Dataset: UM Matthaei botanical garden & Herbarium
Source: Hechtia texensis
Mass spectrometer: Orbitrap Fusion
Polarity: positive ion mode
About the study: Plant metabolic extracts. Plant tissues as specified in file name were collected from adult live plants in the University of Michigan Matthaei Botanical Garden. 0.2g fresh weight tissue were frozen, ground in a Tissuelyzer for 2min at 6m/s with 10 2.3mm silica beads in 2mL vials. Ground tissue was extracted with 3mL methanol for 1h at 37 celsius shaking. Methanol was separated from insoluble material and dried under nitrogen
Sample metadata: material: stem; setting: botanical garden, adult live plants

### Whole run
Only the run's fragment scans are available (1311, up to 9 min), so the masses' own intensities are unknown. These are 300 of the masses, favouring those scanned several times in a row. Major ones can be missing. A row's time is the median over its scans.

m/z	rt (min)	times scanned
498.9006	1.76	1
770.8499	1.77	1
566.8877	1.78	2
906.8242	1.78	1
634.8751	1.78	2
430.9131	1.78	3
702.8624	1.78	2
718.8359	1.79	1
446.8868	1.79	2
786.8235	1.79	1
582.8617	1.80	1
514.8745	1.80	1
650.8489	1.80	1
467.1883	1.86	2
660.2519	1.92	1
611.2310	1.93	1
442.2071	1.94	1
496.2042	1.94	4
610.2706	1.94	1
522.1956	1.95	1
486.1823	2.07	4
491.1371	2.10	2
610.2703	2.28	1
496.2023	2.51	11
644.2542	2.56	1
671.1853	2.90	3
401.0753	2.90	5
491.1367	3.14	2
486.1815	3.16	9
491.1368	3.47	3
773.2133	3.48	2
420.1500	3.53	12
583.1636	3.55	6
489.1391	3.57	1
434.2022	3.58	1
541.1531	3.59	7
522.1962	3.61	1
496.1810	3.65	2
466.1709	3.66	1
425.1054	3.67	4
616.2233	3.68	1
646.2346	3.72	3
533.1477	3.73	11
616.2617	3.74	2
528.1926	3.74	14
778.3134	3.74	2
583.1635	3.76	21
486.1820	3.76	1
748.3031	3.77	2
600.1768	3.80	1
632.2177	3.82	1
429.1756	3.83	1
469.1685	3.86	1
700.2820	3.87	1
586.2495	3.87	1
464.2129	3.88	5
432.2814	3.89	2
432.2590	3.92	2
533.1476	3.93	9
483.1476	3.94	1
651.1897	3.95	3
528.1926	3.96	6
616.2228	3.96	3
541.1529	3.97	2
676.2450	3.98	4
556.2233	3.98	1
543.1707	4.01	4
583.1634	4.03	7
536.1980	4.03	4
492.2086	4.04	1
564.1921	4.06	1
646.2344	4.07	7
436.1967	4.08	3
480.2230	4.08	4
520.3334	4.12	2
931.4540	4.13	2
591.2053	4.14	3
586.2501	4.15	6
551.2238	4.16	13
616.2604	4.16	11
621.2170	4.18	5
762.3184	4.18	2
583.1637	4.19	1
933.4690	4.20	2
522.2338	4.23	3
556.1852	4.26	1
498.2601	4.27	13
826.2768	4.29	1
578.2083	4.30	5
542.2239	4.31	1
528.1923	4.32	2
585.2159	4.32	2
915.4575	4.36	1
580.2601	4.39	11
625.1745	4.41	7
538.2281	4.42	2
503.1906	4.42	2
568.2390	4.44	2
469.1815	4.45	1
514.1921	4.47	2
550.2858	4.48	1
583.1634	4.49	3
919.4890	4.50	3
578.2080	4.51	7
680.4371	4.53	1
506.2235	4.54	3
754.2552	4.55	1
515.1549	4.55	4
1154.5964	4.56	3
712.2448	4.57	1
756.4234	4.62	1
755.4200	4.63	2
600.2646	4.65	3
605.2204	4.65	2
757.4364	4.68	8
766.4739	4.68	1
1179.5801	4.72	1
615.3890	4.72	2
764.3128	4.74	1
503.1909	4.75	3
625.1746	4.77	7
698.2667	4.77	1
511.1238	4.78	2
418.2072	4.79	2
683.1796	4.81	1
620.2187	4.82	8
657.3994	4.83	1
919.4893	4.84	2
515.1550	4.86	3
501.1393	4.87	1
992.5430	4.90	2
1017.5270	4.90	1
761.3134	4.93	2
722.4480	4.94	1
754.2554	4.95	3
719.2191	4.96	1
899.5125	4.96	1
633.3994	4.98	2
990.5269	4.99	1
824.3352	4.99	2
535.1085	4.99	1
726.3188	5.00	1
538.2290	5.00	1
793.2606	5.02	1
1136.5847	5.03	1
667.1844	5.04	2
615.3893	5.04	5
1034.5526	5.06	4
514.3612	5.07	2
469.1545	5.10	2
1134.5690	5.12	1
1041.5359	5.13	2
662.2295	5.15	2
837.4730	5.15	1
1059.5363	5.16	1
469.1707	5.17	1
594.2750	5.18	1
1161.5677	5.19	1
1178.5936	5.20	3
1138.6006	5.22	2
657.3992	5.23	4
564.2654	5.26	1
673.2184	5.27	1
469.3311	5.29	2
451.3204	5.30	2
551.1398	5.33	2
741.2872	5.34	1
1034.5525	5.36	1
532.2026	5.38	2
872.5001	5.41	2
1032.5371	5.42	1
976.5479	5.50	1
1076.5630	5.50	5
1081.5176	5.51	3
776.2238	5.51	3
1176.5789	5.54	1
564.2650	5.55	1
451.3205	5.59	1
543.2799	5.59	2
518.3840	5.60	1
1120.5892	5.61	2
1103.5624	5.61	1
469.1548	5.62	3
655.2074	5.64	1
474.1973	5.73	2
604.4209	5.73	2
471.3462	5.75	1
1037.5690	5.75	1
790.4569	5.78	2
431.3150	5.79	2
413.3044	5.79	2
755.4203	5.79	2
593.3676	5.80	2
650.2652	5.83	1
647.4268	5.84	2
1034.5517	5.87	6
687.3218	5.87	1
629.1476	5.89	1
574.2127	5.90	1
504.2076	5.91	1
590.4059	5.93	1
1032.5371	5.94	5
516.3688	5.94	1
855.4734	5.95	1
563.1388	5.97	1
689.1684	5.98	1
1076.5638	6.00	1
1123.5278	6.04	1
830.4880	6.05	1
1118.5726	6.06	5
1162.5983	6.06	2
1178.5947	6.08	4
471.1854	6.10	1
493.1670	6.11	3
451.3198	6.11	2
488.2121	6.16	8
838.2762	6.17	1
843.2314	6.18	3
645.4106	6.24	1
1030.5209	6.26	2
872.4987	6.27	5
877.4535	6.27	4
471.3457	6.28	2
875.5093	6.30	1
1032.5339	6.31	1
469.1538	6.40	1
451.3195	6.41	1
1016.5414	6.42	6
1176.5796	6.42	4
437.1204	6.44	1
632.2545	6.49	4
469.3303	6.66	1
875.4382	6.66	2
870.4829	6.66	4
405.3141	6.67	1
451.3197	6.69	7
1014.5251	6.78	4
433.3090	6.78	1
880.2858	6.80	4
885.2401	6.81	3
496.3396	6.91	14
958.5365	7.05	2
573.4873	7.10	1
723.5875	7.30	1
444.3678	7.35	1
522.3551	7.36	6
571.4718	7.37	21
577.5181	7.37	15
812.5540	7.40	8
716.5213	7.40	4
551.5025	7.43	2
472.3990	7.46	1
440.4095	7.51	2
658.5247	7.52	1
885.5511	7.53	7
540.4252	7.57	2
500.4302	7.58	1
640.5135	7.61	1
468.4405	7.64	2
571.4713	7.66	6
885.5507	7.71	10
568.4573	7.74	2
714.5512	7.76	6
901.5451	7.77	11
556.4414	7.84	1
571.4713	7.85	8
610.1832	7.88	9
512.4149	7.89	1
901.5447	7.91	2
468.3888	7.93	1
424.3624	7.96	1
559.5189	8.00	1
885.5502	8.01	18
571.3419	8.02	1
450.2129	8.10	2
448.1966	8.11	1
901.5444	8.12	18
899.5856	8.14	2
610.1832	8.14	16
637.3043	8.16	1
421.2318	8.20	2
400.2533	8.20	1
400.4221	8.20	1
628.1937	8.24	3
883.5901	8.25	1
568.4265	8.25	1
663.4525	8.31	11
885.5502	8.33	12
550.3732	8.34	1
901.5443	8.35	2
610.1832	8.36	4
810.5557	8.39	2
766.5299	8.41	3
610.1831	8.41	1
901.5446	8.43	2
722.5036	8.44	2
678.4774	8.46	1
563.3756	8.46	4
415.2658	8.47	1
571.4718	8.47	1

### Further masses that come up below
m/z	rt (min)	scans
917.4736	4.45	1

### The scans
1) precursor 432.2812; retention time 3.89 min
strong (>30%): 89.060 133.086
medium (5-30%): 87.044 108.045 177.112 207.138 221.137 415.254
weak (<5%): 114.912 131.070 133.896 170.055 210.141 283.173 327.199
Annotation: [M+NH4]+ of C18H38O10, probably Nonaethylene glycol, OCCOCCOCCOCCOCCOCCOCCOCCOCCO. Likely class: Organooxygen compounds.
Possible structures for C18H38O10 [M+NH4]+ (probability): Nonaethylene glycol, OCCOCCOCCOCCOCCOCCOCCOCCOCCO 0.88; something else 0.12
Peaks: 415.254 C18H39O10+ (NH3 lost); 221.137 C10H21O5+ (*CCOCCOCCOCCOCCO); 207.138 C13H19O2+; 177.112 C8H17O4+ (*CCOCCOCCOCCO); 133.086 C6H13O3+ (*CCOCCOCCO); 89.060 C4H9O2+ (*CCOCCO); 87.044 C4H7O2+

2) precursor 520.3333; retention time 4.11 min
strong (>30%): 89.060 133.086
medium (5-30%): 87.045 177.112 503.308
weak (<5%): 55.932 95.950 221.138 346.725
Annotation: C22H46O12, seen as [M+NH4]+. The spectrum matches undecaethylene glycol, C(COCCOCCOCCOCCOCCO)OCCOCCOCCOCCOCCO (MSI level 2). Regioisomers cannot be ruled out by MS2. Class: Organic oxygen compounds > Organooxygen compounds.
Peaks: 503.308 C22H47O12+ (NH3 lost); 221.138 C10H21O5+ (*CCOCCOCCOCCOCCO); 177.112 C8H17O4+ (*CCOCCOCCOCCO); 133.086 C6H13O3+ (*CCOCCOCCO); 89.060 C4H9O2+ (*CCOCCO); 87.045 C4H7O2+

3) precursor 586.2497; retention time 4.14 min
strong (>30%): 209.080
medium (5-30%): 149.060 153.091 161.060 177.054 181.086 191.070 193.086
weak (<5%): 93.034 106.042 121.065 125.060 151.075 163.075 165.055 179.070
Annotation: Tentatively Citrusin B, COc1cc(C(O)C(CO)Oc2c(OC)cc(C=CCO)cc2OC)ccc1OC1OC(CO)C(O)C(O)C1O or a related isomer (C27H36O13, [M+NH4]+).
Possible structures for C27H36O13 [M+NH4]+ (probability): Citrusin B, COc1cc(C(O)C(CO)Oc2c(OC)cc(C=CCO)cc2OC)ccc1OC1OC(CO)C(O)C(O)C1O 0.30; Guaiacylglycerol beta-sinapyl ether 7-O-glucoside, COc1cc(C(OC2OC(CO)C(O)C(O)C2O)C(CO)Oc2c(OC)cc(C=CCO)cc2OC)ccc1O 0.11; COc1cc(C(O)C(CO)Oc2c(OC)cc(C=CCOC3OC(CO)C(O)C(O)C3O)cc2OC)ccc1O 0.03; something else 0.56
Peaks: 209.080 C11H13O4+; 193.086 C11H13O3+; 191.070 C11H11O3+; 181.086 C10H13O3+; 177.054 C10H9O3+; 161.060 C10H9O2+; 153.091 C9H13O2+; 149.060 C9H9O2+; 93.034 C6H5O+

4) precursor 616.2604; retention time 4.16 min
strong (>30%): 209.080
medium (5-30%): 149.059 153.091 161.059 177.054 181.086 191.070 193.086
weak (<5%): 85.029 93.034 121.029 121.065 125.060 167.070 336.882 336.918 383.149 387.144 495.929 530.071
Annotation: Tentatively COc1cc(C=CCO)cc(OC)c1OC(CO)C(O)c1cc(OC)c(OC2OC(CO)C(O)C(O)C2O)c(OC)c1 or a related isomer (C28H38O14, [M+NH4]+). Likely class: Lignan glycosides.
Possible structures for C28H38O14 [M+NH4]+ (probability): COc1cc(C=CCO)cc(OC)c1OC(CO)C(O)c1cc(OC)c(OC2OC(CO)C(O)C(O)C2O)c(OC)c1 0.11; COc1cc(C(O)C(COC2OC(CO)C(O)C(O)C2O)Oc2c(OC)cc(C=CCO)cc2OC)cc(OC)c1O 0.09; COc1cc(C(O)C(CO)Oc2c(OC)cc(C=CCOC3OC(CO)C(O)C(O)C3O)cc2OC)cc(OC)c1O 0.04; COc1cc(C(O)C(COC2C(O)OC(CO)C(O)C2O)Oc2c(OC)cc(C=CCO)cc2OC)cc(OC)c1O 0.03; something else 0.73
Peaks: 209.080 C11H13O4+; 193.086 C11H13O3+; 191.070 C11H11O3+; 181.086 C10H13O3+; 177.054 C10H9O3+; 161.059 C10H9O2+; 153.091 C9H13O2+; 149.059 C9H9O2+; 93.034 C6H5O+

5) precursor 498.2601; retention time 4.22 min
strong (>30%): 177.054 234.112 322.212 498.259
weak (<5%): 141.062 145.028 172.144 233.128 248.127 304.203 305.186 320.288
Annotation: Neutral formula C27H35N3O6 ([M+H]+); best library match Di-feruloyl-spermidine, SMILES c1c(C=CC(=O)NCCCNCCCCNC(=O)C=Cc2ccc(O)c(OC)c2)ccc(O)c1OC. Compound class: Phenols.
Peaks: 498.259 C27H36N3O6+ (precursor); 322.212 C17H28N3O3+; 305.186 C17H25N2O3+; 234.112 C13H16NO3+ (*CCCNC(=O)C=Cc1ccc(O)c(OC)c1); 177.054 C10H9O3+ feruloyl acylium; 145.028 C9H5O2+

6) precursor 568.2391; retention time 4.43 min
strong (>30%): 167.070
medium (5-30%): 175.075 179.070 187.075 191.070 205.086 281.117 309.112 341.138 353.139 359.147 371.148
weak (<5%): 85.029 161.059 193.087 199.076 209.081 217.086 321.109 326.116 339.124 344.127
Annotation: Tentatively Scorzonoside, COc1cc(C2Oc3c(OC)cc(C=CCO)cc3C2CO)cc(OC)c1OC1OC(CO)C(O)C(O)C1O or a related isomer (C27H34O12, [M+NH4]+). Likely class: 2-arylbenzofuran flavonoids.
Possible structures for C27H34O12 [M+NH4]+ (probability): Scorzonoside, COc1cc(C2Oc3c(OC)cc(C=CCO)cc3C2CO)cc(OC)c1OC1OC(CO)C(O)C(O)C1O 0.13; COc1cc(C2Oc3c(OC)cc(C=CCO)cc3C2COC2OC(CO)C(O)C(O)C2O)cc(OC)c1O 0.04; something else 0.83
Peaks: 371.148 C21H23O6+; 341.138 C20H21O5+; 309.112 C19H17O4+; 281.117 C18H17O3+; 205.086 C12H13O3+; 191.070 C11H11O3+; 187.075 C12H11O2+; 179.070 C10H11O3+; 175.075 C11H11O2+; 167.070 C9H11O3+; 161.059 C10H9O2+

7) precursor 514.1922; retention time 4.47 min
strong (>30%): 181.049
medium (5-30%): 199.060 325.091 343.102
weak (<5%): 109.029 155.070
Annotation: Tentatively COc1cc(CO)ccc1OC1OC(COC(=O)c2cc(OC)c(O)c(OC)c2)C(O)C(O)C1O or a related isomer (C23H28O12, [M+NH4]+). Likely class: Tannins.
Peaks: 343.102 C15H19O9+; 325.091 C15H17O8+; 199.060 C9H11O5+; 181.049 C9H9O4+

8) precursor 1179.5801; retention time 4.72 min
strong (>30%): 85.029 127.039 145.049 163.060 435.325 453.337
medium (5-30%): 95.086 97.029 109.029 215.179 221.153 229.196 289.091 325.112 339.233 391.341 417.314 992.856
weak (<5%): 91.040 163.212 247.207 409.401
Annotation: Tentatively CC(=O)OCC1(C)C(OC2OC(CO)C(O)C(OC3OC(CO)C(O)C(O)C3O)C2O)C(O)CC2(C)C1CCC1(C)C2CC=C2C3CC(C)(C)CCC3(C(=O)OC3OC(COC4OC(CO)C(O)C(O)C4O)C(O)C(O)C3O)CCC21C or a related isomer (C56H90O26, [M+H]+). Likely class: Prenol lipids.
Possible structures for C56H90O26 [M+H]+ (probability): CC(=O)OCC1(C)C(OC2OC(CO)C(O)C(OC3OC(CO)C(O)C(O)C3O)C2O)C(O)CC2(C)C1CCC1(C)C2CC=C2C3CC(C)(C)CCC3(C(=O)OC3OC(COC4OC(CO)C(O)C(O)C4O)C(O)C(O)C3O)CCC21C 0.07; CC(=O)OCC1(C)C(OC2OC(CO)C(OC3OC(CO)C(O)C(O)C3O)C(O)C2O)C(O)CC2(C)C1CCC1(C)C2CC=C2C3CC(C)(C)CCC3(C(=O)OC3OC(COC4OC(CO)C(O)C(O)C4O)C(O)C(O)C3O)CCC21C 0.04; CC(=O)OC1C(O)C(COC2OC(CO)C(O)C(O)C2O)OC(OC2CCC3(C)C(CCC4(C)C3CC=C3C5CC(C)(C)C(O)C(O)C5(COC5OC(COC6OC(CO)C(O)C(O)C6O)C(O)C(O)C5O)C(=O)CC34C)C2(C)C)C1O 0.04; CC(=O)OCC1(C)C(OC2OC(CO)C(O)C(O)C2O)C(O)CC2(C)C1CCC1(C)C2CC=C2C3CC(C)(C)CCC3(C(=O)OC3OC(COC4OC(CO)C(O)C(O)C4O)C(O)C(O)C3OC3OC(CO)C(O)C(O)C3O)CCC21C (in silico) 0.04; something else 0.81
Peaks: 453.337 C30H45O3+; 435.325 C30H43O2+; 417.314 C30H41O+; 391.341 C22H47O5+; 339.233 C23H31O2+; 325.112 C12H21O10+; 289.091 C12H17O8+; 229.196 C17H25+; 221.153 C14H21O2+; 215.179 C16H23+; 163.060 C6H11O5+; 145.049 C6H9O4+; 127.039 C6H7O3+; 109.029 C6H5O2+; 97.029 C5H5O2+; 95.086 C7H11+; 91.040 C3H7O3+; 85.029 C4H5O2+

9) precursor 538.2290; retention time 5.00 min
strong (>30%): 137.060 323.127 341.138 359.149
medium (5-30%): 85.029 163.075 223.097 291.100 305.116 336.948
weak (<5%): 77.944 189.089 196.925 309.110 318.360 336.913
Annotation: Tentatively Matairesinoside, COc1cc(CC2COC(=O)C2Cc2ccc(OC3OC(CO)C(O)C(O)C3O)c(OC)c2)ccc1O or a related isomer (C26H32O11, [M+NH4]+). Likely class: Lignan glycosides.
Peaks: 359.149 C20H23O6+; 341.138 C20H21O5+; 223.097 C12H15O4+; 163.075 C10H11O2+; 137.060 C8H9O2+; 85.029 C4H5O2+

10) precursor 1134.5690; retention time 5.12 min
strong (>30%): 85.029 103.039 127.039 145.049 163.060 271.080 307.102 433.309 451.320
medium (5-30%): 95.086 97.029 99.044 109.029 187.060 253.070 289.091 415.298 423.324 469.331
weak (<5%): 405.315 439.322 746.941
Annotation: Tentatively CC1(C)CCC2(C(=O)OC3OC(COC4OC(CO)C(O)C(O)C4O)C(O)C(OC4OC(COC(=O)CC(C)(O)CC(=O)O)C(O)C(O)C4O)C3O)CCC3(C)C(=CCC4C5(C)CCC(O)C(C)(C(=O)O)C5CCC43C)C2C1 or a related isomer (C54H84O24, [M+NH4]+). Likely class: Organooxygen compounds.
Possible structures for C54H84O24 [M+NH4]+ (probability): CC1(C)CCC2(C(=O)OC3OC(COC4OC(CO)C(O)C(O)C4O)C(O)C(OC4OC(COC(=O)CC(C)(O)CC(=O)O)C(O)C(O)C4O)C3O)CCC3(C)C(=CCC4C5(C)CCC(O)C(C)(C(=O)O)C5CCC43C)C2C1 0.17; CC1(C)CCC2(C(=O)OC3OC(COC4OC(COC(=O)CC(C)(O)CC(=O)O)C(O)C(O)C4O)C(O)C(OC4OC(CO)C(O)C(O)C4O)C3O)CCC3(C)C(=CCC4C5(C)CCC(O)C(C)(C(=O)O)C5CCC43C)C2C1 0.06; CC1(C)CCC2(C(=O)OC3OC(COC4OC(COC(=O)CC(C)(O)CC(=O)O)C(O)C(O)C4O)C(O)C(O)C3O)CCC3(C)C(=CCC4C5(C)CCC(OC6OC(CO)C(O)C(O)C6O)C(C)(C(=O)O)C5CCC43C)C2C1 0.04; something else 0.73
Peaks: 469.331 C30H45O4+; 451.320 C30H43O3+; 439.322 C29H43O3+; 433.309 C30H41O2+; 423.324 C29H43O2+; 415.298 C30H39O+; 405.315 C29H41O+; 307.102 C12H19O9+; 289.091 C12H17O8+; 271.080 C12H15O7+; 253.070 C12H13O6+; 187.060 C8H11O5+; 163.060 C6H11O5+; 145.049 C6H9O4+; 127.039 C6H7O3+; 109.029 C6H5O2+; 103.039 C4H7O3+; 99.044 C5H7O2+; 97.029 C5H5O2+; 95.086 C7H11+; 85.029 C4H5O2+

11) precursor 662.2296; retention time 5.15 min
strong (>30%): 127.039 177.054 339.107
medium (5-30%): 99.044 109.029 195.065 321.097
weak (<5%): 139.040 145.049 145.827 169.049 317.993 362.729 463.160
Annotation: Tentatively COc1cc(C=CC(=O)OC2C(O)C(CO)OC2(COC(C)=O)OC2OC(COC(C)=O)C(O)C(O)C2OC(C)=O)ccc1O or a related isomer (C28H36O17, [M+NH4]+). Likely class: Carboxylic acids and derivatives.
Peaks: 339.107 C16H19O8+; 321.097 C16H17O7+; 195.065 C10H11O4+; 177.054 C10H9O3+; 169.049 C8H9O4+; 127.039 C6H7O3+; 109.029 C6H5O2+; 99.044 C5H7O2+

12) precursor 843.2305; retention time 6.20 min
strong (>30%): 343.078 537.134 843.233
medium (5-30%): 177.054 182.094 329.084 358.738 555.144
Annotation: Smiglaside C (Not validated), COc1cc(C=CC(=O)OCC2OC(CO)(OC3OC(COC(C)=O)C(OC(C)=O)C(O)C3OC(C)=O)C(OC(=O)C=Cc3ccc(O)c(OC)c3)C2O)ccc1O or a close isomer (C38H44O20, [M+Na]+). Likely class: Carboxylic acids and derivatives.
Possible structures for C38H44O20 [M+Na]+ (probability): Smiglaside C (Not validated), COc1cc(C=CC(=O)OCC2OC(CO)(OC3OC(COC(C)=O)C(OC(C)=O)C(O)C3OC(C)=O)C(OC(=O)C=Cc3ccc(O)c(OC)c3)C2O)ccc1O 0.41; COc1cc(C=CC(=O)OCC2OC(COC(C)=O)(OC3OC(COC(C)=O)C(O)C(O)C3OC(C)=O)C(OC(=O)C=Cc3ccc(O)c(OC)c3)C2O)ccc1O 0.04; something else 0.55
Peaks: 843.233 C38H44NaO20+ (precursor); 537.134 C26H26NaO11+; 343.078 C16H16NaO7+; 329.084 C12H18NaO9+; 182.094 C10H14O3+•; 177.054 C10H9O3+

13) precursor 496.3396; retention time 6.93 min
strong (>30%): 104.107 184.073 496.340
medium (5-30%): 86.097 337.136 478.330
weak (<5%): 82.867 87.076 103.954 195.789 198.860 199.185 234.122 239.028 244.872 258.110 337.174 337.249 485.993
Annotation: Fragments are those of a lysophosphatidylcholine. Mass fits LPC 16:0, C24H50NO7P, as [M+H]+.
Peaks: 496.340 C24H51NO7P+ (precursor); 478.330 C24H49NO6P+ (H2O lost); 184.073 C5H15NO4P+; 104.107 C5H14NO+; 86.097 C5H12N+

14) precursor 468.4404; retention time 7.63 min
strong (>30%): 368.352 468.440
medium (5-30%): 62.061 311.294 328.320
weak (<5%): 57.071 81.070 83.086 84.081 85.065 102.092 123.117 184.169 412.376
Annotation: Likely CCCCCCCCCCCCCCCCCC(=O)OCCN1C(C)(C)CC(O)CC1(C)C or a close isomer (C29H57NO3, [M+H]+). Likely class: Fatty Acyls.
Peaks: 468.440 C29H58NO3+ (precursor); 368.352 C23H46NO2+; 328.320 C20H42NO2+; 311.294 C20H39O2+; 102.092 C5H12NO+; 62.061 C2H8NO+

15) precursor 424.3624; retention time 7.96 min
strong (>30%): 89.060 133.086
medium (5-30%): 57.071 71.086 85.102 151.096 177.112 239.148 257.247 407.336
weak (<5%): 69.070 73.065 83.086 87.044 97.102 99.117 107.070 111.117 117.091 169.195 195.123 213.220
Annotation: Tentatively Laureth-5, CCCCCCCCCCCCOCCOCCOCCOCCOCCO or a related isomer (C22H46O6, [M+NH4]+). Likely class: Organooxygen compounds.
Peaks: 407.336 C22H47O6+ (NH3 lost); 239.148 C10H23O6+; 195.123 C8H19O5+; 151.096 C6H15O4+; 99.117 C7H15+; 85.102 C6H13+; 73.065 C4H9O+; 71.086 C5H11+; 57.071 C4H9+

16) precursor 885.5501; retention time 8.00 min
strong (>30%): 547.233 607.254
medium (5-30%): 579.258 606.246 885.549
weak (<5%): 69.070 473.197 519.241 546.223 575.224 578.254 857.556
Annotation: Tentatively Pheophytin-b, C=Cc1c(C)c2cc3nc(c4c5[nH]c(cc6nc(cc1[nH]2)C(C=O)=C6CC)c(C)c5C(=O)C4C(=O)OC)C(CCC(=O)OCC=C(C)CCCC(C)CCCC(C)CCCC(C)C)C3C or a related isomer (C55H72N4O6, [M+H]+). Likely class: Tetrapyrroles and derivatives.
Peaks: 885.549 C55H73N4O6+ (precursor); 857.556 C54H73N4O5+ (CO lost); 607.254 C35H35N4O6+; 606.246 C35H34N4O6+•; 579.258 C34H35N4O5+; 547.233 C33H31N4O4+

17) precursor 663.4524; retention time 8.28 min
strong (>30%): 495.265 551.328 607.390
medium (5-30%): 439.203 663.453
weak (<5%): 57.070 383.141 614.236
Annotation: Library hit: Tris(2,4-di-tert-butylphenyl)phosphate; C42H63O4P; [M+H]+; CC(C)(C)c1ccc(OP(=O)(Oc2ccc(C(C)(C)C)cc2C(C)(C)C)Oc2ccc(C(C)(C)C)cc2C(C)(C)C)c(C(C)(C)C)c1. Class: Organic phosphoric acids and derivatives.
Peaks: 663.453 C42H64O4P+ (precursor); 607.390 C38H56O4P+ (C4H8 lost); 551.328 C34H48O4P+; 495.265 C30H40O4P+; 439.203 C26H32O4P+; 383.141 C22H24O4P+

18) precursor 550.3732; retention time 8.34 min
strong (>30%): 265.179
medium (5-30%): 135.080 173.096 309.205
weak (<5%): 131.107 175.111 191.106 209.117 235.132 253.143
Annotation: [M+NH4]+ of C31H48O7; best candidate, uncertain: CCCCOCCOCC(O)COc1ccc(C(C)(C)c2ccc(OCC(O)COCCCC)cc2)cc1. Likely class: Benzene and substituted derivatives.
Possible structures for C31H48O7 [M+NH4]+ (probability): CCCCOCCOCC(O)COc1ccc(C(C)(C)c2ccc(OCC(O)COCCCC)cc2)cc1 0.65; CC(C)COCCOCC(O)COc1ccc(C(C)(C)c2ccc(OCC(O)COCC(C)C)cc2)cc1 (in silico) 0.03; something else 0.32
Peaks: 309.205 C18H29O4+; 265.179 C16H25O3+; 173.096 C12H13O+; 135.080 C9H11O+; 131.107 C7H15O2+

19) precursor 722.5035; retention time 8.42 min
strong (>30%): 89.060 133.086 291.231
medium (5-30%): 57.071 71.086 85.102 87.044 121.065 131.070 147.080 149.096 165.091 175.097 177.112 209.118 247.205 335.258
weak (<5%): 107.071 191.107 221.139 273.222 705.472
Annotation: Tentatively CCCCCCCCCc1ccc(OCCOCCOCCOCCOCCOCCOCCOCCOCCOCCOCCO)cc1 or a related isomer (C37H68O12, [M+NH4]+). Likely class: Phenol ethers.
Possible structures for C37H68O12 [M+NH4]+ (probability): CCCCCCCCCc1ccc(OCCOCCOCCOCCOCCOCCOCCOCCOCCOCCOCCO)cc1 0.37; CCCCCCC(C)(C)c1ccc(OCCOCCOCCOCCOCCOCCOCCOCCOCCOCCOCCO)cc1 0.11; CCC(C)CCC(CC)c1ccc(OCCOCCOCCOCCOCCOCCOCCOCCOCCOCCOCCO)cc1 0.06; something else 0.46
Peaks: 335.258 C21H35O3+; 291.231 C19H31O2+; 273.222 C19H29O+; 247.205 C17H27O+; 221.139 C10H21O5+; 209.118 C12H17O3+; 177.112 C8H17O4+; 175.097 C8H15O4+; 165.091 C10H13O2+; 149.096 C10H13O+; 147.080 C10H11O+; 133.086 C6H13O3+; 131.070 C6H11O3+; 121.065 C8H9O+; 89.060 C4H9O2+; 87.044 C4H7O2+; 85.102 C6H13+; 71.086 C5H11+; 57.071 C4H9+

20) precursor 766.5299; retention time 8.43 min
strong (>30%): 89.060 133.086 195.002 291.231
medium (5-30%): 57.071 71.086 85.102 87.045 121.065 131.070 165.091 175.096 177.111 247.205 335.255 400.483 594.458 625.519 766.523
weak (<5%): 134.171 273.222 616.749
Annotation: Tentatively CCCCCCCCCc1ccc(OCCOCCOCCOCCOCCOCCOCCOCCOCCOCCOCCOCCO)cc1 or a related isomer (C39H72O13, [M+NH4]+). Likely class: Phenol ethers.
Possible structures for C39H72O13 [M+NH4]+ (probability): CCCCCCCCCc1ccc(OCCOCCOCCOCCOCCOCCOCCOCCOCCOCCOCCOCCO)cc1 0.34; CCCCCCC(C)(C)c1ccc(OCCOCCOCCOCCOCCOCCOCCOCCOCCOCCOCCOCCO)cc1 0.10; CCC(C)CCC(CC)c1ccc(OCCOCCOCCOCCOCCOCCOCCOCCOCCOCCOCCOCCO)cc1 0.06; CCCCC(CCCC)c1ccc(OCCOCCOCCOCCOCCOCCOCCOCCOCCOCCOCCOCCO)cc1 0.03; something else 0.47
Peaks: 766.523 C39H76NO13+ (precursor); 594.458 C31H64NO9+; 291.231 C19H31O2+; 273.222 C19H29O+; 247.205 C17H27O+; 175.096 C8H15O4+; 165.091 C10H13O2+; 133.086 C6H13O3+; 131.070 C6H11O3+; 121.065 C8H9O+; 89.060 C4H9O2+; 87.045 C4H7O2+; 85.102 C6H13+; 71.086 C5H11+; 57.071 C4H9+

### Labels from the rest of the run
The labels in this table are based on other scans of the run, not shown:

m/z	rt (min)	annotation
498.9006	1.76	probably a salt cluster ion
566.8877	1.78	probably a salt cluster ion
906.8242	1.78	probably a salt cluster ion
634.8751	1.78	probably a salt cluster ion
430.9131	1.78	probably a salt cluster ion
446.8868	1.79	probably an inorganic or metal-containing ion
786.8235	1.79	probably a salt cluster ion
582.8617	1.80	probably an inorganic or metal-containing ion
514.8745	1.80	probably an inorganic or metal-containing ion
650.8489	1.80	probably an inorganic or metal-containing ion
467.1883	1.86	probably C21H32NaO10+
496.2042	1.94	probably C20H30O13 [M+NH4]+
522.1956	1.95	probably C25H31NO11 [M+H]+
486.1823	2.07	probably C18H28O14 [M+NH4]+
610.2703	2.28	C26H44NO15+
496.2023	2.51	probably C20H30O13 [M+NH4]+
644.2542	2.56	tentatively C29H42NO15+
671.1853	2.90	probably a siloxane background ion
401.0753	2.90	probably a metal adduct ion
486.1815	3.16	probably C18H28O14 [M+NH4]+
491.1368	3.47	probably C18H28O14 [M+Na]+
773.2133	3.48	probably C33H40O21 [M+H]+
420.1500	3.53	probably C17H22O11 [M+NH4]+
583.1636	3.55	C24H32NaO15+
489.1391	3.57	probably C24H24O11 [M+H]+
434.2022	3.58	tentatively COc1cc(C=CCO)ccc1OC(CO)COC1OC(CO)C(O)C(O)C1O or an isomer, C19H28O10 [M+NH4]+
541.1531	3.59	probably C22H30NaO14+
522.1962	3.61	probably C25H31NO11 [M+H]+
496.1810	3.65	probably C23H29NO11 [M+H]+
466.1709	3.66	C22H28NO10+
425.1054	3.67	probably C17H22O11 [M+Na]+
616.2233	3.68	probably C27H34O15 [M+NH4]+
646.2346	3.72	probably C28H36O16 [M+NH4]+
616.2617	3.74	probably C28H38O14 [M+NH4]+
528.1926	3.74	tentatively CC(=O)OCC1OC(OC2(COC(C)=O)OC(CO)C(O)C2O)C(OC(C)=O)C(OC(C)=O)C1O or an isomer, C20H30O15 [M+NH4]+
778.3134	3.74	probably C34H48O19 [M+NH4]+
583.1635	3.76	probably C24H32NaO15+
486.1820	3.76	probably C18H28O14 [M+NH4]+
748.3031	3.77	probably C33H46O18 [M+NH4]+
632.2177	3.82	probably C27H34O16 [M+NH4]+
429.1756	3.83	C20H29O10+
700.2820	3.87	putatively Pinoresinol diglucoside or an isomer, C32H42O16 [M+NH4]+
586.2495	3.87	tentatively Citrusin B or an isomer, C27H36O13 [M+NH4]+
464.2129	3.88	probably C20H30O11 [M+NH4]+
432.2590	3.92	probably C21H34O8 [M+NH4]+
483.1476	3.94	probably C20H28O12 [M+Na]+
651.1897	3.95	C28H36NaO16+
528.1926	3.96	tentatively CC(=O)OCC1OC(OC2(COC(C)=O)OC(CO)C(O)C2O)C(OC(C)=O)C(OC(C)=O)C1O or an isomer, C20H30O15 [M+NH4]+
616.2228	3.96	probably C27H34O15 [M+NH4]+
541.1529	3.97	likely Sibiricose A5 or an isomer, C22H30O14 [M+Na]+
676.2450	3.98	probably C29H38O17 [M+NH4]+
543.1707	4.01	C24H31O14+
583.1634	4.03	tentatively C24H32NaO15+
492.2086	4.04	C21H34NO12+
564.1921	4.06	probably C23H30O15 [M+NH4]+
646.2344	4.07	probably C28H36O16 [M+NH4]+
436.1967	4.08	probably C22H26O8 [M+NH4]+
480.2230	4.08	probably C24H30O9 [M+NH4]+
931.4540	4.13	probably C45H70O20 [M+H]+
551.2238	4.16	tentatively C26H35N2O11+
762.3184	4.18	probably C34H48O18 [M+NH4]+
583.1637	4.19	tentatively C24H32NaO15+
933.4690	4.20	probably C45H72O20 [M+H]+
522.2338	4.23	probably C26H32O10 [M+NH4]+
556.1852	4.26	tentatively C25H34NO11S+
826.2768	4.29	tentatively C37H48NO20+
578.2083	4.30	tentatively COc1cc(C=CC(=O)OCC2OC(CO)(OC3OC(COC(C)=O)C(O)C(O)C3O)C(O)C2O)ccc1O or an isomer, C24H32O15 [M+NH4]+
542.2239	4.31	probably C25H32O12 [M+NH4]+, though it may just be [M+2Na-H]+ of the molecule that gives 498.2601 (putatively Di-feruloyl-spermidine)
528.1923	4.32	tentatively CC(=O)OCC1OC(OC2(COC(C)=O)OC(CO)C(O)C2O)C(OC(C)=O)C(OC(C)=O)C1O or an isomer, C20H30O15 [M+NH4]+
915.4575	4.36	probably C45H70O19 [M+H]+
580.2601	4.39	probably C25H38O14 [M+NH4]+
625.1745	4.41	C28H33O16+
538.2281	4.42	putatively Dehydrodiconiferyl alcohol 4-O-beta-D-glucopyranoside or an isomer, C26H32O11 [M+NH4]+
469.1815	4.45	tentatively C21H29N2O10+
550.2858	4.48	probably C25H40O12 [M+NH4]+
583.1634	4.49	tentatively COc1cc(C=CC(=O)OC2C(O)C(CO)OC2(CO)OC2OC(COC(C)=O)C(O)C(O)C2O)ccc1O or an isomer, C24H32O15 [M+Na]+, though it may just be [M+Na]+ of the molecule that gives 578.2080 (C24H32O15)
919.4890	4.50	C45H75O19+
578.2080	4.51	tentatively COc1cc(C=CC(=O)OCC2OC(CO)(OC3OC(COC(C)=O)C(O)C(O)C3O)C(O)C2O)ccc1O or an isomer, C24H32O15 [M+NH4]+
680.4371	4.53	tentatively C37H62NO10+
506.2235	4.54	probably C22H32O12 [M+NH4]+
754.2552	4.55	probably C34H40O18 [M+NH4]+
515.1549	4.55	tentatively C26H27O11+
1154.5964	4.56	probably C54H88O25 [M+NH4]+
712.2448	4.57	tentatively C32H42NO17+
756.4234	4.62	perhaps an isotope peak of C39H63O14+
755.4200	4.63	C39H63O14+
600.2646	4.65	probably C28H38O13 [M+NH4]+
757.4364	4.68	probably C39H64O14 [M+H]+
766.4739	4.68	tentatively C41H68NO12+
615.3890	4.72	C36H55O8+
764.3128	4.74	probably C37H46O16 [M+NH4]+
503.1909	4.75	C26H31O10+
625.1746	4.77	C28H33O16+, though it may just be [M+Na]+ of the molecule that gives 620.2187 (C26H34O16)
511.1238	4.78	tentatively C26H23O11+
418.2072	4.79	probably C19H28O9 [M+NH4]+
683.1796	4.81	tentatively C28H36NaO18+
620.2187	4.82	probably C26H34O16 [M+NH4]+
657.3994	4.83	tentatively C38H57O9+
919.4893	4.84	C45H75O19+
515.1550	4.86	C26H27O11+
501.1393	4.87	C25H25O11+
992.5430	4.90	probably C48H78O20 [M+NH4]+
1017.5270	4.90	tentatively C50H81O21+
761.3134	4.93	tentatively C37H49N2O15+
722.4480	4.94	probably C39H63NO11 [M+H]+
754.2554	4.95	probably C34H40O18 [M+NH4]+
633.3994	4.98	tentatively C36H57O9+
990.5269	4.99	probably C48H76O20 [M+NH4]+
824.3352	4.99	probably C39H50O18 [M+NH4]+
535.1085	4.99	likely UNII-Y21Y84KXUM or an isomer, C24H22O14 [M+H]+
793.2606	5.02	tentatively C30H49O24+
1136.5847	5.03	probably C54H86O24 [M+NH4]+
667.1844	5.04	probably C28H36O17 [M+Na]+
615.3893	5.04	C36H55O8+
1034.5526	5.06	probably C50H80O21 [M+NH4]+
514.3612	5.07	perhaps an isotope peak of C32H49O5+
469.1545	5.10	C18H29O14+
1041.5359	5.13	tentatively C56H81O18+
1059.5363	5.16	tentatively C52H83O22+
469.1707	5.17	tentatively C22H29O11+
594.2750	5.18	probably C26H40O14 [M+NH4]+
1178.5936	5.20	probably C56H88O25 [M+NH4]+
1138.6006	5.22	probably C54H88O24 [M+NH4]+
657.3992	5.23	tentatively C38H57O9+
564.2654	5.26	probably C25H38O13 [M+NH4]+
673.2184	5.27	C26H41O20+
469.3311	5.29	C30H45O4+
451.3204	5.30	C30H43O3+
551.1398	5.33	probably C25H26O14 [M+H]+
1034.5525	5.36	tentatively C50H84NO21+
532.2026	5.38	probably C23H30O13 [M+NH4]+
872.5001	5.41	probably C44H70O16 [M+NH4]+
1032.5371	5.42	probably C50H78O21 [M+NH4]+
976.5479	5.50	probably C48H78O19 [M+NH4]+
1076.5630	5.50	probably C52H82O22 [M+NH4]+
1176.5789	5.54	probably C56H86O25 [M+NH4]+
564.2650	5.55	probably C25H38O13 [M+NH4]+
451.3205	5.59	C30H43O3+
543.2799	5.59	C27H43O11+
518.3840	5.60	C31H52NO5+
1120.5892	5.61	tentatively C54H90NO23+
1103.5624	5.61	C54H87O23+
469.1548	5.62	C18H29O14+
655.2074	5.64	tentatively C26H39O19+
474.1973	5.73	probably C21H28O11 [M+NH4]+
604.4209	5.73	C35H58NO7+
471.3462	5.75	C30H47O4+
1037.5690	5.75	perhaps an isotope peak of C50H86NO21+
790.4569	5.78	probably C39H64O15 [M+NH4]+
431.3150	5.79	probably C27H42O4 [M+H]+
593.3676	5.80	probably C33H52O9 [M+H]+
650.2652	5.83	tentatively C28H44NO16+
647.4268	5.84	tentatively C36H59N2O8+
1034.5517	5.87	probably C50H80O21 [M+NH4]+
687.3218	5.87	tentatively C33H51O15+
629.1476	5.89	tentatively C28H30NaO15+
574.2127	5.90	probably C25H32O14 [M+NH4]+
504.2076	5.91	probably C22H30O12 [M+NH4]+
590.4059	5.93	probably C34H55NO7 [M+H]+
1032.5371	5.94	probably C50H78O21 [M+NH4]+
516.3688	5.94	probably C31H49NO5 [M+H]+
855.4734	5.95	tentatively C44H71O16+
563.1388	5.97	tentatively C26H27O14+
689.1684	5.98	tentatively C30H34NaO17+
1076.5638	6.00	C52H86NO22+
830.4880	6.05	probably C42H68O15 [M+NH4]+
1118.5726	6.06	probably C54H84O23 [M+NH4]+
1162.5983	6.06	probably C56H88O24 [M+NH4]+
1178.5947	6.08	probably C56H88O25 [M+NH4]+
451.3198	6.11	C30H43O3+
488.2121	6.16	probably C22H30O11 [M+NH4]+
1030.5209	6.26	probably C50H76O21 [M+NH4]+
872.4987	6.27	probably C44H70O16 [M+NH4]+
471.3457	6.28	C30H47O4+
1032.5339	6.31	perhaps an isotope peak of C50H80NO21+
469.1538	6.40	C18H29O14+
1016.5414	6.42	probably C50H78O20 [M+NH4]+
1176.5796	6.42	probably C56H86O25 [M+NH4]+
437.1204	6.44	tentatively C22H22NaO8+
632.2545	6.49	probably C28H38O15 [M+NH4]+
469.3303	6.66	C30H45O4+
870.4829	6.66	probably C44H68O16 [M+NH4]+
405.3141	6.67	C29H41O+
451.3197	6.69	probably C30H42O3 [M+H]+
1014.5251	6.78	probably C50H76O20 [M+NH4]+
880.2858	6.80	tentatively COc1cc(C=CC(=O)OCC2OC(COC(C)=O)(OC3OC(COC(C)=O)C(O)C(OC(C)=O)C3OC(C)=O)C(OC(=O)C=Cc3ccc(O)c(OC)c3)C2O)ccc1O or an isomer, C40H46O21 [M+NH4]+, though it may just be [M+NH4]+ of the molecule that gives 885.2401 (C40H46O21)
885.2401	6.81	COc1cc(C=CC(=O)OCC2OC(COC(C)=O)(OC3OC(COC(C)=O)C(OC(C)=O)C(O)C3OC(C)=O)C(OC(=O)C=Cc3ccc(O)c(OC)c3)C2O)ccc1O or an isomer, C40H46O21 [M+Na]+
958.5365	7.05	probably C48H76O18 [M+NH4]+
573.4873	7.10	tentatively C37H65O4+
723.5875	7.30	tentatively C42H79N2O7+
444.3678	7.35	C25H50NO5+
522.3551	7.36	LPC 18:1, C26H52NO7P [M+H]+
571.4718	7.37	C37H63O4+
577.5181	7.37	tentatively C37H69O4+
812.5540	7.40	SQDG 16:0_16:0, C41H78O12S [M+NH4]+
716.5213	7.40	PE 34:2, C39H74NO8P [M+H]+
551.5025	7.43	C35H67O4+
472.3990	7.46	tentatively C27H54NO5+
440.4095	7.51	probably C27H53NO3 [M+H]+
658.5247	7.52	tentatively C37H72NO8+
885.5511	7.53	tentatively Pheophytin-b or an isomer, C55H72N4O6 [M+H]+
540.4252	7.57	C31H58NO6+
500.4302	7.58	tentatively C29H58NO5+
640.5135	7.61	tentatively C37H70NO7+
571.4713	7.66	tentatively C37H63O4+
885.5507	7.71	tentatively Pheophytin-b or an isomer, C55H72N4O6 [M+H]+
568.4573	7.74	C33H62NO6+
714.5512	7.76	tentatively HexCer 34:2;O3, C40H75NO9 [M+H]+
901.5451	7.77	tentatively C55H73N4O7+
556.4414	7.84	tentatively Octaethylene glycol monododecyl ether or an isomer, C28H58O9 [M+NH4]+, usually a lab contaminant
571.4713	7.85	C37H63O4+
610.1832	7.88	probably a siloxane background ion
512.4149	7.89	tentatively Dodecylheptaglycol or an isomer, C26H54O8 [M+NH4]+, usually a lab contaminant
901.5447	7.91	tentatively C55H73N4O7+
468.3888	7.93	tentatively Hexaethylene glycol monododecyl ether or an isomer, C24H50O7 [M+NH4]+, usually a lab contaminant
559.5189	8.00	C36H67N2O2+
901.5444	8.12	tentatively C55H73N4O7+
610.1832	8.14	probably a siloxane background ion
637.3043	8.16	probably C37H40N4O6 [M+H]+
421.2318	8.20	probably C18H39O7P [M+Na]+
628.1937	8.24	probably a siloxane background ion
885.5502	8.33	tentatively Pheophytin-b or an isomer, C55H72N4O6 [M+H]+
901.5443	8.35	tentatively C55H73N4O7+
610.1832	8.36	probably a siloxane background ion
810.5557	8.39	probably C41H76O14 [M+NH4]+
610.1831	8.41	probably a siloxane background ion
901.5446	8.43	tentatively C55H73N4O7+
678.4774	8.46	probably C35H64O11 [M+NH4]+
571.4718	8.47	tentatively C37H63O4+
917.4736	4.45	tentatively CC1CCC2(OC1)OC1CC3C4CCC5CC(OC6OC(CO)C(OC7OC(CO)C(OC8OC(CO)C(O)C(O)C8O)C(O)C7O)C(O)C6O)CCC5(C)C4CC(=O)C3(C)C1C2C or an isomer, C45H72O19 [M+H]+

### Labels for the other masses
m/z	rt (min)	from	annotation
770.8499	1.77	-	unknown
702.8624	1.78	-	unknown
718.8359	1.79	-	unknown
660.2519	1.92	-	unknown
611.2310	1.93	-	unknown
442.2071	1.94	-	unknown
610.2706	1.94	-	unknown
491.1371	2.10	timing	probably [M+Na]+ of the molecule that gives 486.1823 (C18H28O14)
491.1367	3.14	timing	probably [M+Na]+ of the molecule that gives 486.1815 (C18H28O14)
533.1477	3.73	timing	probably [M+Na]+ of the molecule that gives 528.1926 (C20H30O15)
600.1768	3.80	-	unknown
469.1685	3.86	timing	probably [M+Na]+ of the molecule that gives 464.2129 (C20H30O11)
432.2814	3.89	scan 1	likely Nonaethylene glycol, C18H38O10 [M+NH4]+, usually a lab contaminant
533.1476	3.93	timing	probably [M+Na]+ of the molecule that gives 528.1926 (C20H30O15)
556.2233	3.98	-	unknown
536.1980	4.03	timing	probably [M+NH4]+ of the molecule that gives 541.1529 (likely Sibiricose A5 or an isomer)
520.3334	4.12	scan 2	putatively undecaethylene glycol, C22H46O12 [M+NH4]+, usually a lab contaminant
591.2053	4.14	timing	probably [M+Na]+ of the molecule that gives 586.2501 (tentatively Citrusin B or an isomer)
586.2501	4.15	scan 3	tentatively Citrusin B or an isomer, C27H36O13 [M+NH4]+
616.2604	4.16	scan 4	tentatively COc1cc(C=CCO)cc(OC)c1OC(CO)C(O)c1cc(OC)c(OC2OC(CO)C(O)C(O)C2O)c(OC)c1 or an isomer, C28H38O14 [M+NH4]+
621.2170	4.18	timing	probably [M+Na]+ of the molecule that gives 616.2604 (C28H38O14)
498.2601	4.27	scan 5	putatively Di-feruloyl-spermidine, C27H35N3O6 [M+H]+
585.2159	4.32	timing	probably [M+Na]+ of the molecule that gives 580.2601 (C25H38O14)
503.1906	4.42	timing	probably [M+H-H2O]+ of the molecule that gives 538.2281 (C26H32O11)
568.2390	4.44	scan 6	tentatively Scorzonoside or an isomer, C27H34O12 [M+NH4]+
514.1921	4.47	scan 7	tentatively COc1cc(CO)ccc1OC1OC(COC(=O)c2cc(OC)c(O)c(OC)c2)C(O)C(O)C1O or an isomer, C23H28O12 [M+NH4]+
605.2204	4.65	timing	probably [M+Na]+ of the molecule that gives 600.2646 (C28H38O13)
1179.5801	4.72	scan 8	tentatively CC(=O)OCC1(C)C(OC2OC(CO)C(O)C(OC3OC(CO)C(O)C(O)C3O)C2O)C(O)CC2(C)C1CCC1(C)C2CC=C2C3CC(C)(C)CCC3(C(=O)OC3OC(COC4OC(CO)C(O)C(O)C4O)C(O)C(O)C3O)CCC21C or an isomer, C56H90O26 [M+H]+
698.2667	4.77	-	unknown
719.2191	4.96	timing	probably [M+H-H2O]+ of the molecule that gives 754.2554 (C34H40O18)
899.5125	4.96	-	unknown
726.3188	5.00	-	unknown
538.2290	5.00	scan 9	tentatively Matairesinoside or an isomer, C26H32O11 [M+NH4]+
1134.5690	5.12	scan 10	tentatively CC1(C)CCC2(C(=O)OC3OC(COC4OC(CO)C(O)C(O)C4O)C(O)C(OC4OC(COC(=O)CC(C)(O)CC(=O)O)C(O)C(O)C4O)C3O)CCC3(C)C(=CCC4C5(C)CCC(O)C(C)(C(=O)O)C5CCC43C)C2C1 or an isomer, C54H84O24 [M+NH4]+
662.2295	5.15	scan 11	tentatively COc1cc(C=CC(=O)OC2C(O)C(CO)OC2(COC(C)=O)OC2OC(COC(C)=O)C(O)C(O)C2OC(C)=O)ccc1O or an isomer, C28H36O17 [M+NH4]+
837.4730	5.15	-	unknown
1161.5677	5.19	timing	probably [M+H]+ of the molecule that gives 1178.5936 (C56H88O25)
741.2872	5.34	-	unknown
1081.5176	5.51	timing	probably [M+Na]+ of the molecule that gives 1076.5630 (C52H82O22)
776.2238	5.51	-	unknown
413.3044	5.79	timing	probably [M+H-H2O]+ of the molecule that gives 431.3150 (C27H42O4)
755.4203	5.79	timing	probably [M+H-H2O]+ of the molecule that gives 790.4569 (C39H64O15)
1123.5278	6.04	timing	probably [M+Na]+ of the molecule that gives 1118.5726 (C54H84O23)
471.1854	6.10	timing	probably [M+H]+ of the molecule that gives 488.2121 (C22H30O11)
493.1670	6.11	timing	probably [M+Na]+ of the molecule that gives 488.2121 (C22H30O11)
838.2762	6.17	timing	probably [M+NH4]+ of the molecule that gives 843.2314 (Smiglaside C (Not validated) or an isomer)
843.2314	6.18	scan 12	Smiglaside C (Not validated) or an isomer, C38H44O20 [M+Na]+
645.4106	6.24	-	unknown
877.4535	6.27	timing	probably [M+Na]+ of the molecule that gives 872.4987 (C44H70O16)
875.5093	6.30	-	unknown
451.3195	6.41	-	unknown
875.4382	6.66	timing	probably [M+Na]+ of the molecule that gives 870.4829 (C44H68O16)
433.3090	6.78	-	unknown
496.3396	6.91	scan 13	LPC 16:0, C24H50NO7P [M+H]+
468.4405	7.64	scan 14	likely CCCCCCCCCCCCCCCCCC(=O)OCCN1C(C)(C)CC(O)CC1(C)C or an isomer, C29H57NO3 [M+H]+, usually a lab contaminant
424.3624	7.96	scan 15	tentatively Laureth-5 or an isomer, C22H46O6 [M+NH4]+, usually a lab contaminant
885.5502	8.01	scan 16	tentatively Pheophytin-b or an isomer, C55H72N4O6 [M+H]+
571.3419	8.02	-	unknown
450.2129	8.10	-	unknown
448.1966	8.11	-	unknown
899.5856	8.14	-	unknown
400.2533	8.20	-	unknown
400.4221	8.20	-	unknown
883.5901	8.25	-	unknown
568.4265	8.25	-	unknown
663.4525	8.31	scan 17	putatively Tris(2,4-di-tert-butylphenyl)phosphate, C42H63O4P [M+H]+, usually a lab contaminant
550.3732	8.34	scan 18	tentatively CCCCOCCOCC(O)COc1ccc(C(C)(C)c2ccc(OCC(O)COCCCC)cc2)cc1, C31H48O7 [M+NH4]+, usually a lab contaminant
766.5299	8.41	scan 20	tentatively CCCCCCCCCc1ccc(OCCOCCOCCOCCOCCOCCOCCOCCOCCOCCOCCOCCO)cc1 or an isomer, C39H72O13 [M+NH4]+, usually a lab contaminant
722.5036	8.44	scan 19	tentatively CCCCCCCCCc1ccc(OCCOCCOCCOCCOCCOCCOCCOCCOCCOCCOCCO)cc1 or an isomer, C37H68O12 [M+NH4]+, usually a lab contaminant
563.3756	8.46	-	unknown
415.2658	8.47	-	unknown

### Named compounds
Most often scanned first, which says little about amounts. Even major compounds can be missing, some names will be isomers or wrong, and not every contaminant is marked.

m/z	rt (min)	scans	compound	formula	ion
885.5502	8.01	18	tentatively Pheophytin-b or an isomer	C55H72N4O6	[M+H]+
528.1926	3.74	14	tentatively CC(=O)OCC1OC(OC2(COC(C)=O)OC(CO)C(O)C2O)C(OC(C)=O)C(OC(C)=O)C1O or an isomer	C20H30O15	[M+NH4]+
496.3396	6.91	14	LPC 16:0	C24H50NO7P	[M+H]+
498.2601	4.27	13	putatively Di-feruloyl-spermidine	C27H35N3O6	[M+H]+
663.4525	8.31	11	putatively Tris(2,4-di-tert-butylphenyl)phosphate, usually a lab contaminant	C42H63O4P	[M+H]+
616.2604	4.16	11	tentatively COc1cc(C=CCO)cc(OC)c1OC(CO)C(O)c1cc(OC)c(OC2OC(CO)C(O)C(O)C2O)c(OC)c1 or an isomer	C28H38O14	[M+NH4]+
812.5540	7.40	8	SQDG 16:0_16:0	C41H78O12S	[M+NH4]+
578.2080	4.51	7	tentatively COc1cc(C=CC(=O)OCC2OC(CO)(OC3OC(COC(C)=O)C(O)C(O)C3O)C(O)C2O)ccc1O or an isomer	C24H32O15	[M+NH4]+
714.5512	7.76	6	tentatively HexCer 34:2;O3	C40H75NO9	[M+H]+
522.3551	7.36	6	LPC 18:1	C26H52NO7P	[M+H]+
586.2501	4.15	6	tentatively Citrusin B or an isomer	C27H36O13	[M+NH4]+
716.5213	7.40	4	PE 34:2	C39H74NO8P	[M+H]+
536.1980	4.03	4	likely Sibiricose A5 or an isomer	C22H30O14	probably [M+NH4]+
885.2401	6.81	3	COc1cc(C=CC(=O)OCC2OC(COC(C)=O)(OC3OC(COC(C)=O)C(OC(C)=O)C(O)C3OC(C)=O)C(OC(=O)C=Cc3ccc(O)c(OC)c3)C2O)ccc1O or an isomer	C40H46O21	[M+Na]+
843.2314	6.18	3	Smiglaside C (Not validated) or an isomer	C38H44O20	[M+Na]+
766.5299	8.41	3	tentatively CCCCCCCCCc1ccc(OCCOCCOCCOCCOCCOCCOCCOCCOCCOCCOCCOCCO)cc1 or an isomer, usually a lab contaminant	C39H72O13	[M+NH4]+
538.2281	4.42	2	putatively Dehydrodiconiferyl alcohol 4-O-beta-D-glucopyranoside or an isomer	C26H32O11	[M+NH4]+
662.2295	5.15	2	tentatively COc1cc(C=CC(=O)OC2C(O)C(CO)OC2(COC(C)=O)OC2OC(COC(C)=O)C(O)C(O)C2OC(C)=O)ccc1O or an isomer	C28H36O17	[M+NH4]+
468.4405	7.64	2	likely CCCCCCCCCCCCCCCCCC(=O)OCCN1C(C)(C)CC(O)CC1(C)C or an isomer, usually a lab contaminant	C29H57NO3	[M+H]+
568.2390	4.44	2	tentatively Scorzonoside or an isomer	C27H34O12	[M+NH4]+
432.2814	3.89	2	likely Nonaethylene glycol, usually a lab contaminant	C18H38O10	[M+NH4]+
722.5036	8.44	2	tentatively CCCCCCCCCc1ccc(OCCOCCOCCOCCOCCOCCOCCOCCOCCOCCOCCO)cc1 or an isomer, usually a lab contaminant	C37H68O12	[M+NH4]+
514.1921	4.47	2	tentatively COc1cc(CO)ccc1OC1OC(COC(=O)c2cc(OC)c(O)c(OC)c2)C(O)C(O)C1O or an isomer	C23H28O12	[M+NH4]+
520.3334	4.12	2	putatively undecaethylene glycol, usually a lab contaminant	C22H46O12	[M+NH4]+
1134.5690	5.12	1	tentatively CC1(C)CCC2(C(=O)OC3OC(COC4OC(CO)C(O)C(O)C4O)C(O)C(OC4OC(COC(=O)CC(C)(O)CC(=O)O)C(O)C(O)C4O)C3O)CCC3(C)C(=CCC4C5(C)CCC(O)C(C)(C(=O)O)C5CCC43C)C2C1 or an isomer	C54H84O24	[M+NH4]+
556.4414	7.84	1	tentatively Octaethylene glycol monododecyl ether or an isomer, usually a lab contaminant	C28H58O9	[M+NH4]+
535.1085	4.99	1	likely UNII-Y21Y84KXUM or an isomer	C24H22O14	[M+H]+
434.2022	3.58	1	tentatively COc1cc(C=CCO)ccc1OC(CO)COC1OC(CO)C(O)C(O)C1O or an isomer	C19H28O10	[M+NH4]+
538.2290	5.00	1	tentatively Matairesinoside or an isomer	C26H32O11	[M+NH4]+
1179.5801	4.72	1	tentatively CC(=O)OCC1(C)C(OC2OC(CO)C(O)C(OC3OC(CO)C(O)C(O)C3O)C2O)C(O)CC2(C)C1CCC1(C)C2CC=C2C3CC(C)(C)CCC3(C(=O)OC3OC(COC4OC(CO)C(O)C(O)C4O)C(O)C(O)C3O)CCC21C or an isomer	C56H90O26	[M+H]+
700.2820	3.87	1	putatively Pinoresinol diglucoside or an isomer	C32H42O16	[M+NH4]+
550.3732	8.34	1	tentatively CCCCOCCOCC(O)COc1ccc(C(C)(C)c2ccc(OCC(O)COCCCC)cc2)cc1, usually a lab contaminant	C31H48O7	[M+NH4]+
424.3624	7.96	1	tentatively Laureth-5 or an isomer, usually a lab contaminant	C22H46O6	[M+NH4]+
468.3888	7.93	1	tentatively Hexaethylene glycol monododecyl ether or an isomer, usually a lab contaminant	C24H50O7	[M+NH4]+
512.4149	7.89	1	tentatively Dodecylheptaglycol or an isomer, usually a lab contaminant	C26H54O8	[M+NH4]+
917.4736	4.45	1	tentatively CC1CCC2(OC1)OC1CC3C4CCC5CC(OC6OC(CO)C(OC7OC(CO)C(OC8OC(CO)C(O)C(O)C8O)C(O)C7O)C(O)C6O)CCC5(C)C4CC(=O)C3(C)C1C2C or an isomer	C45H72O19	[M+H]+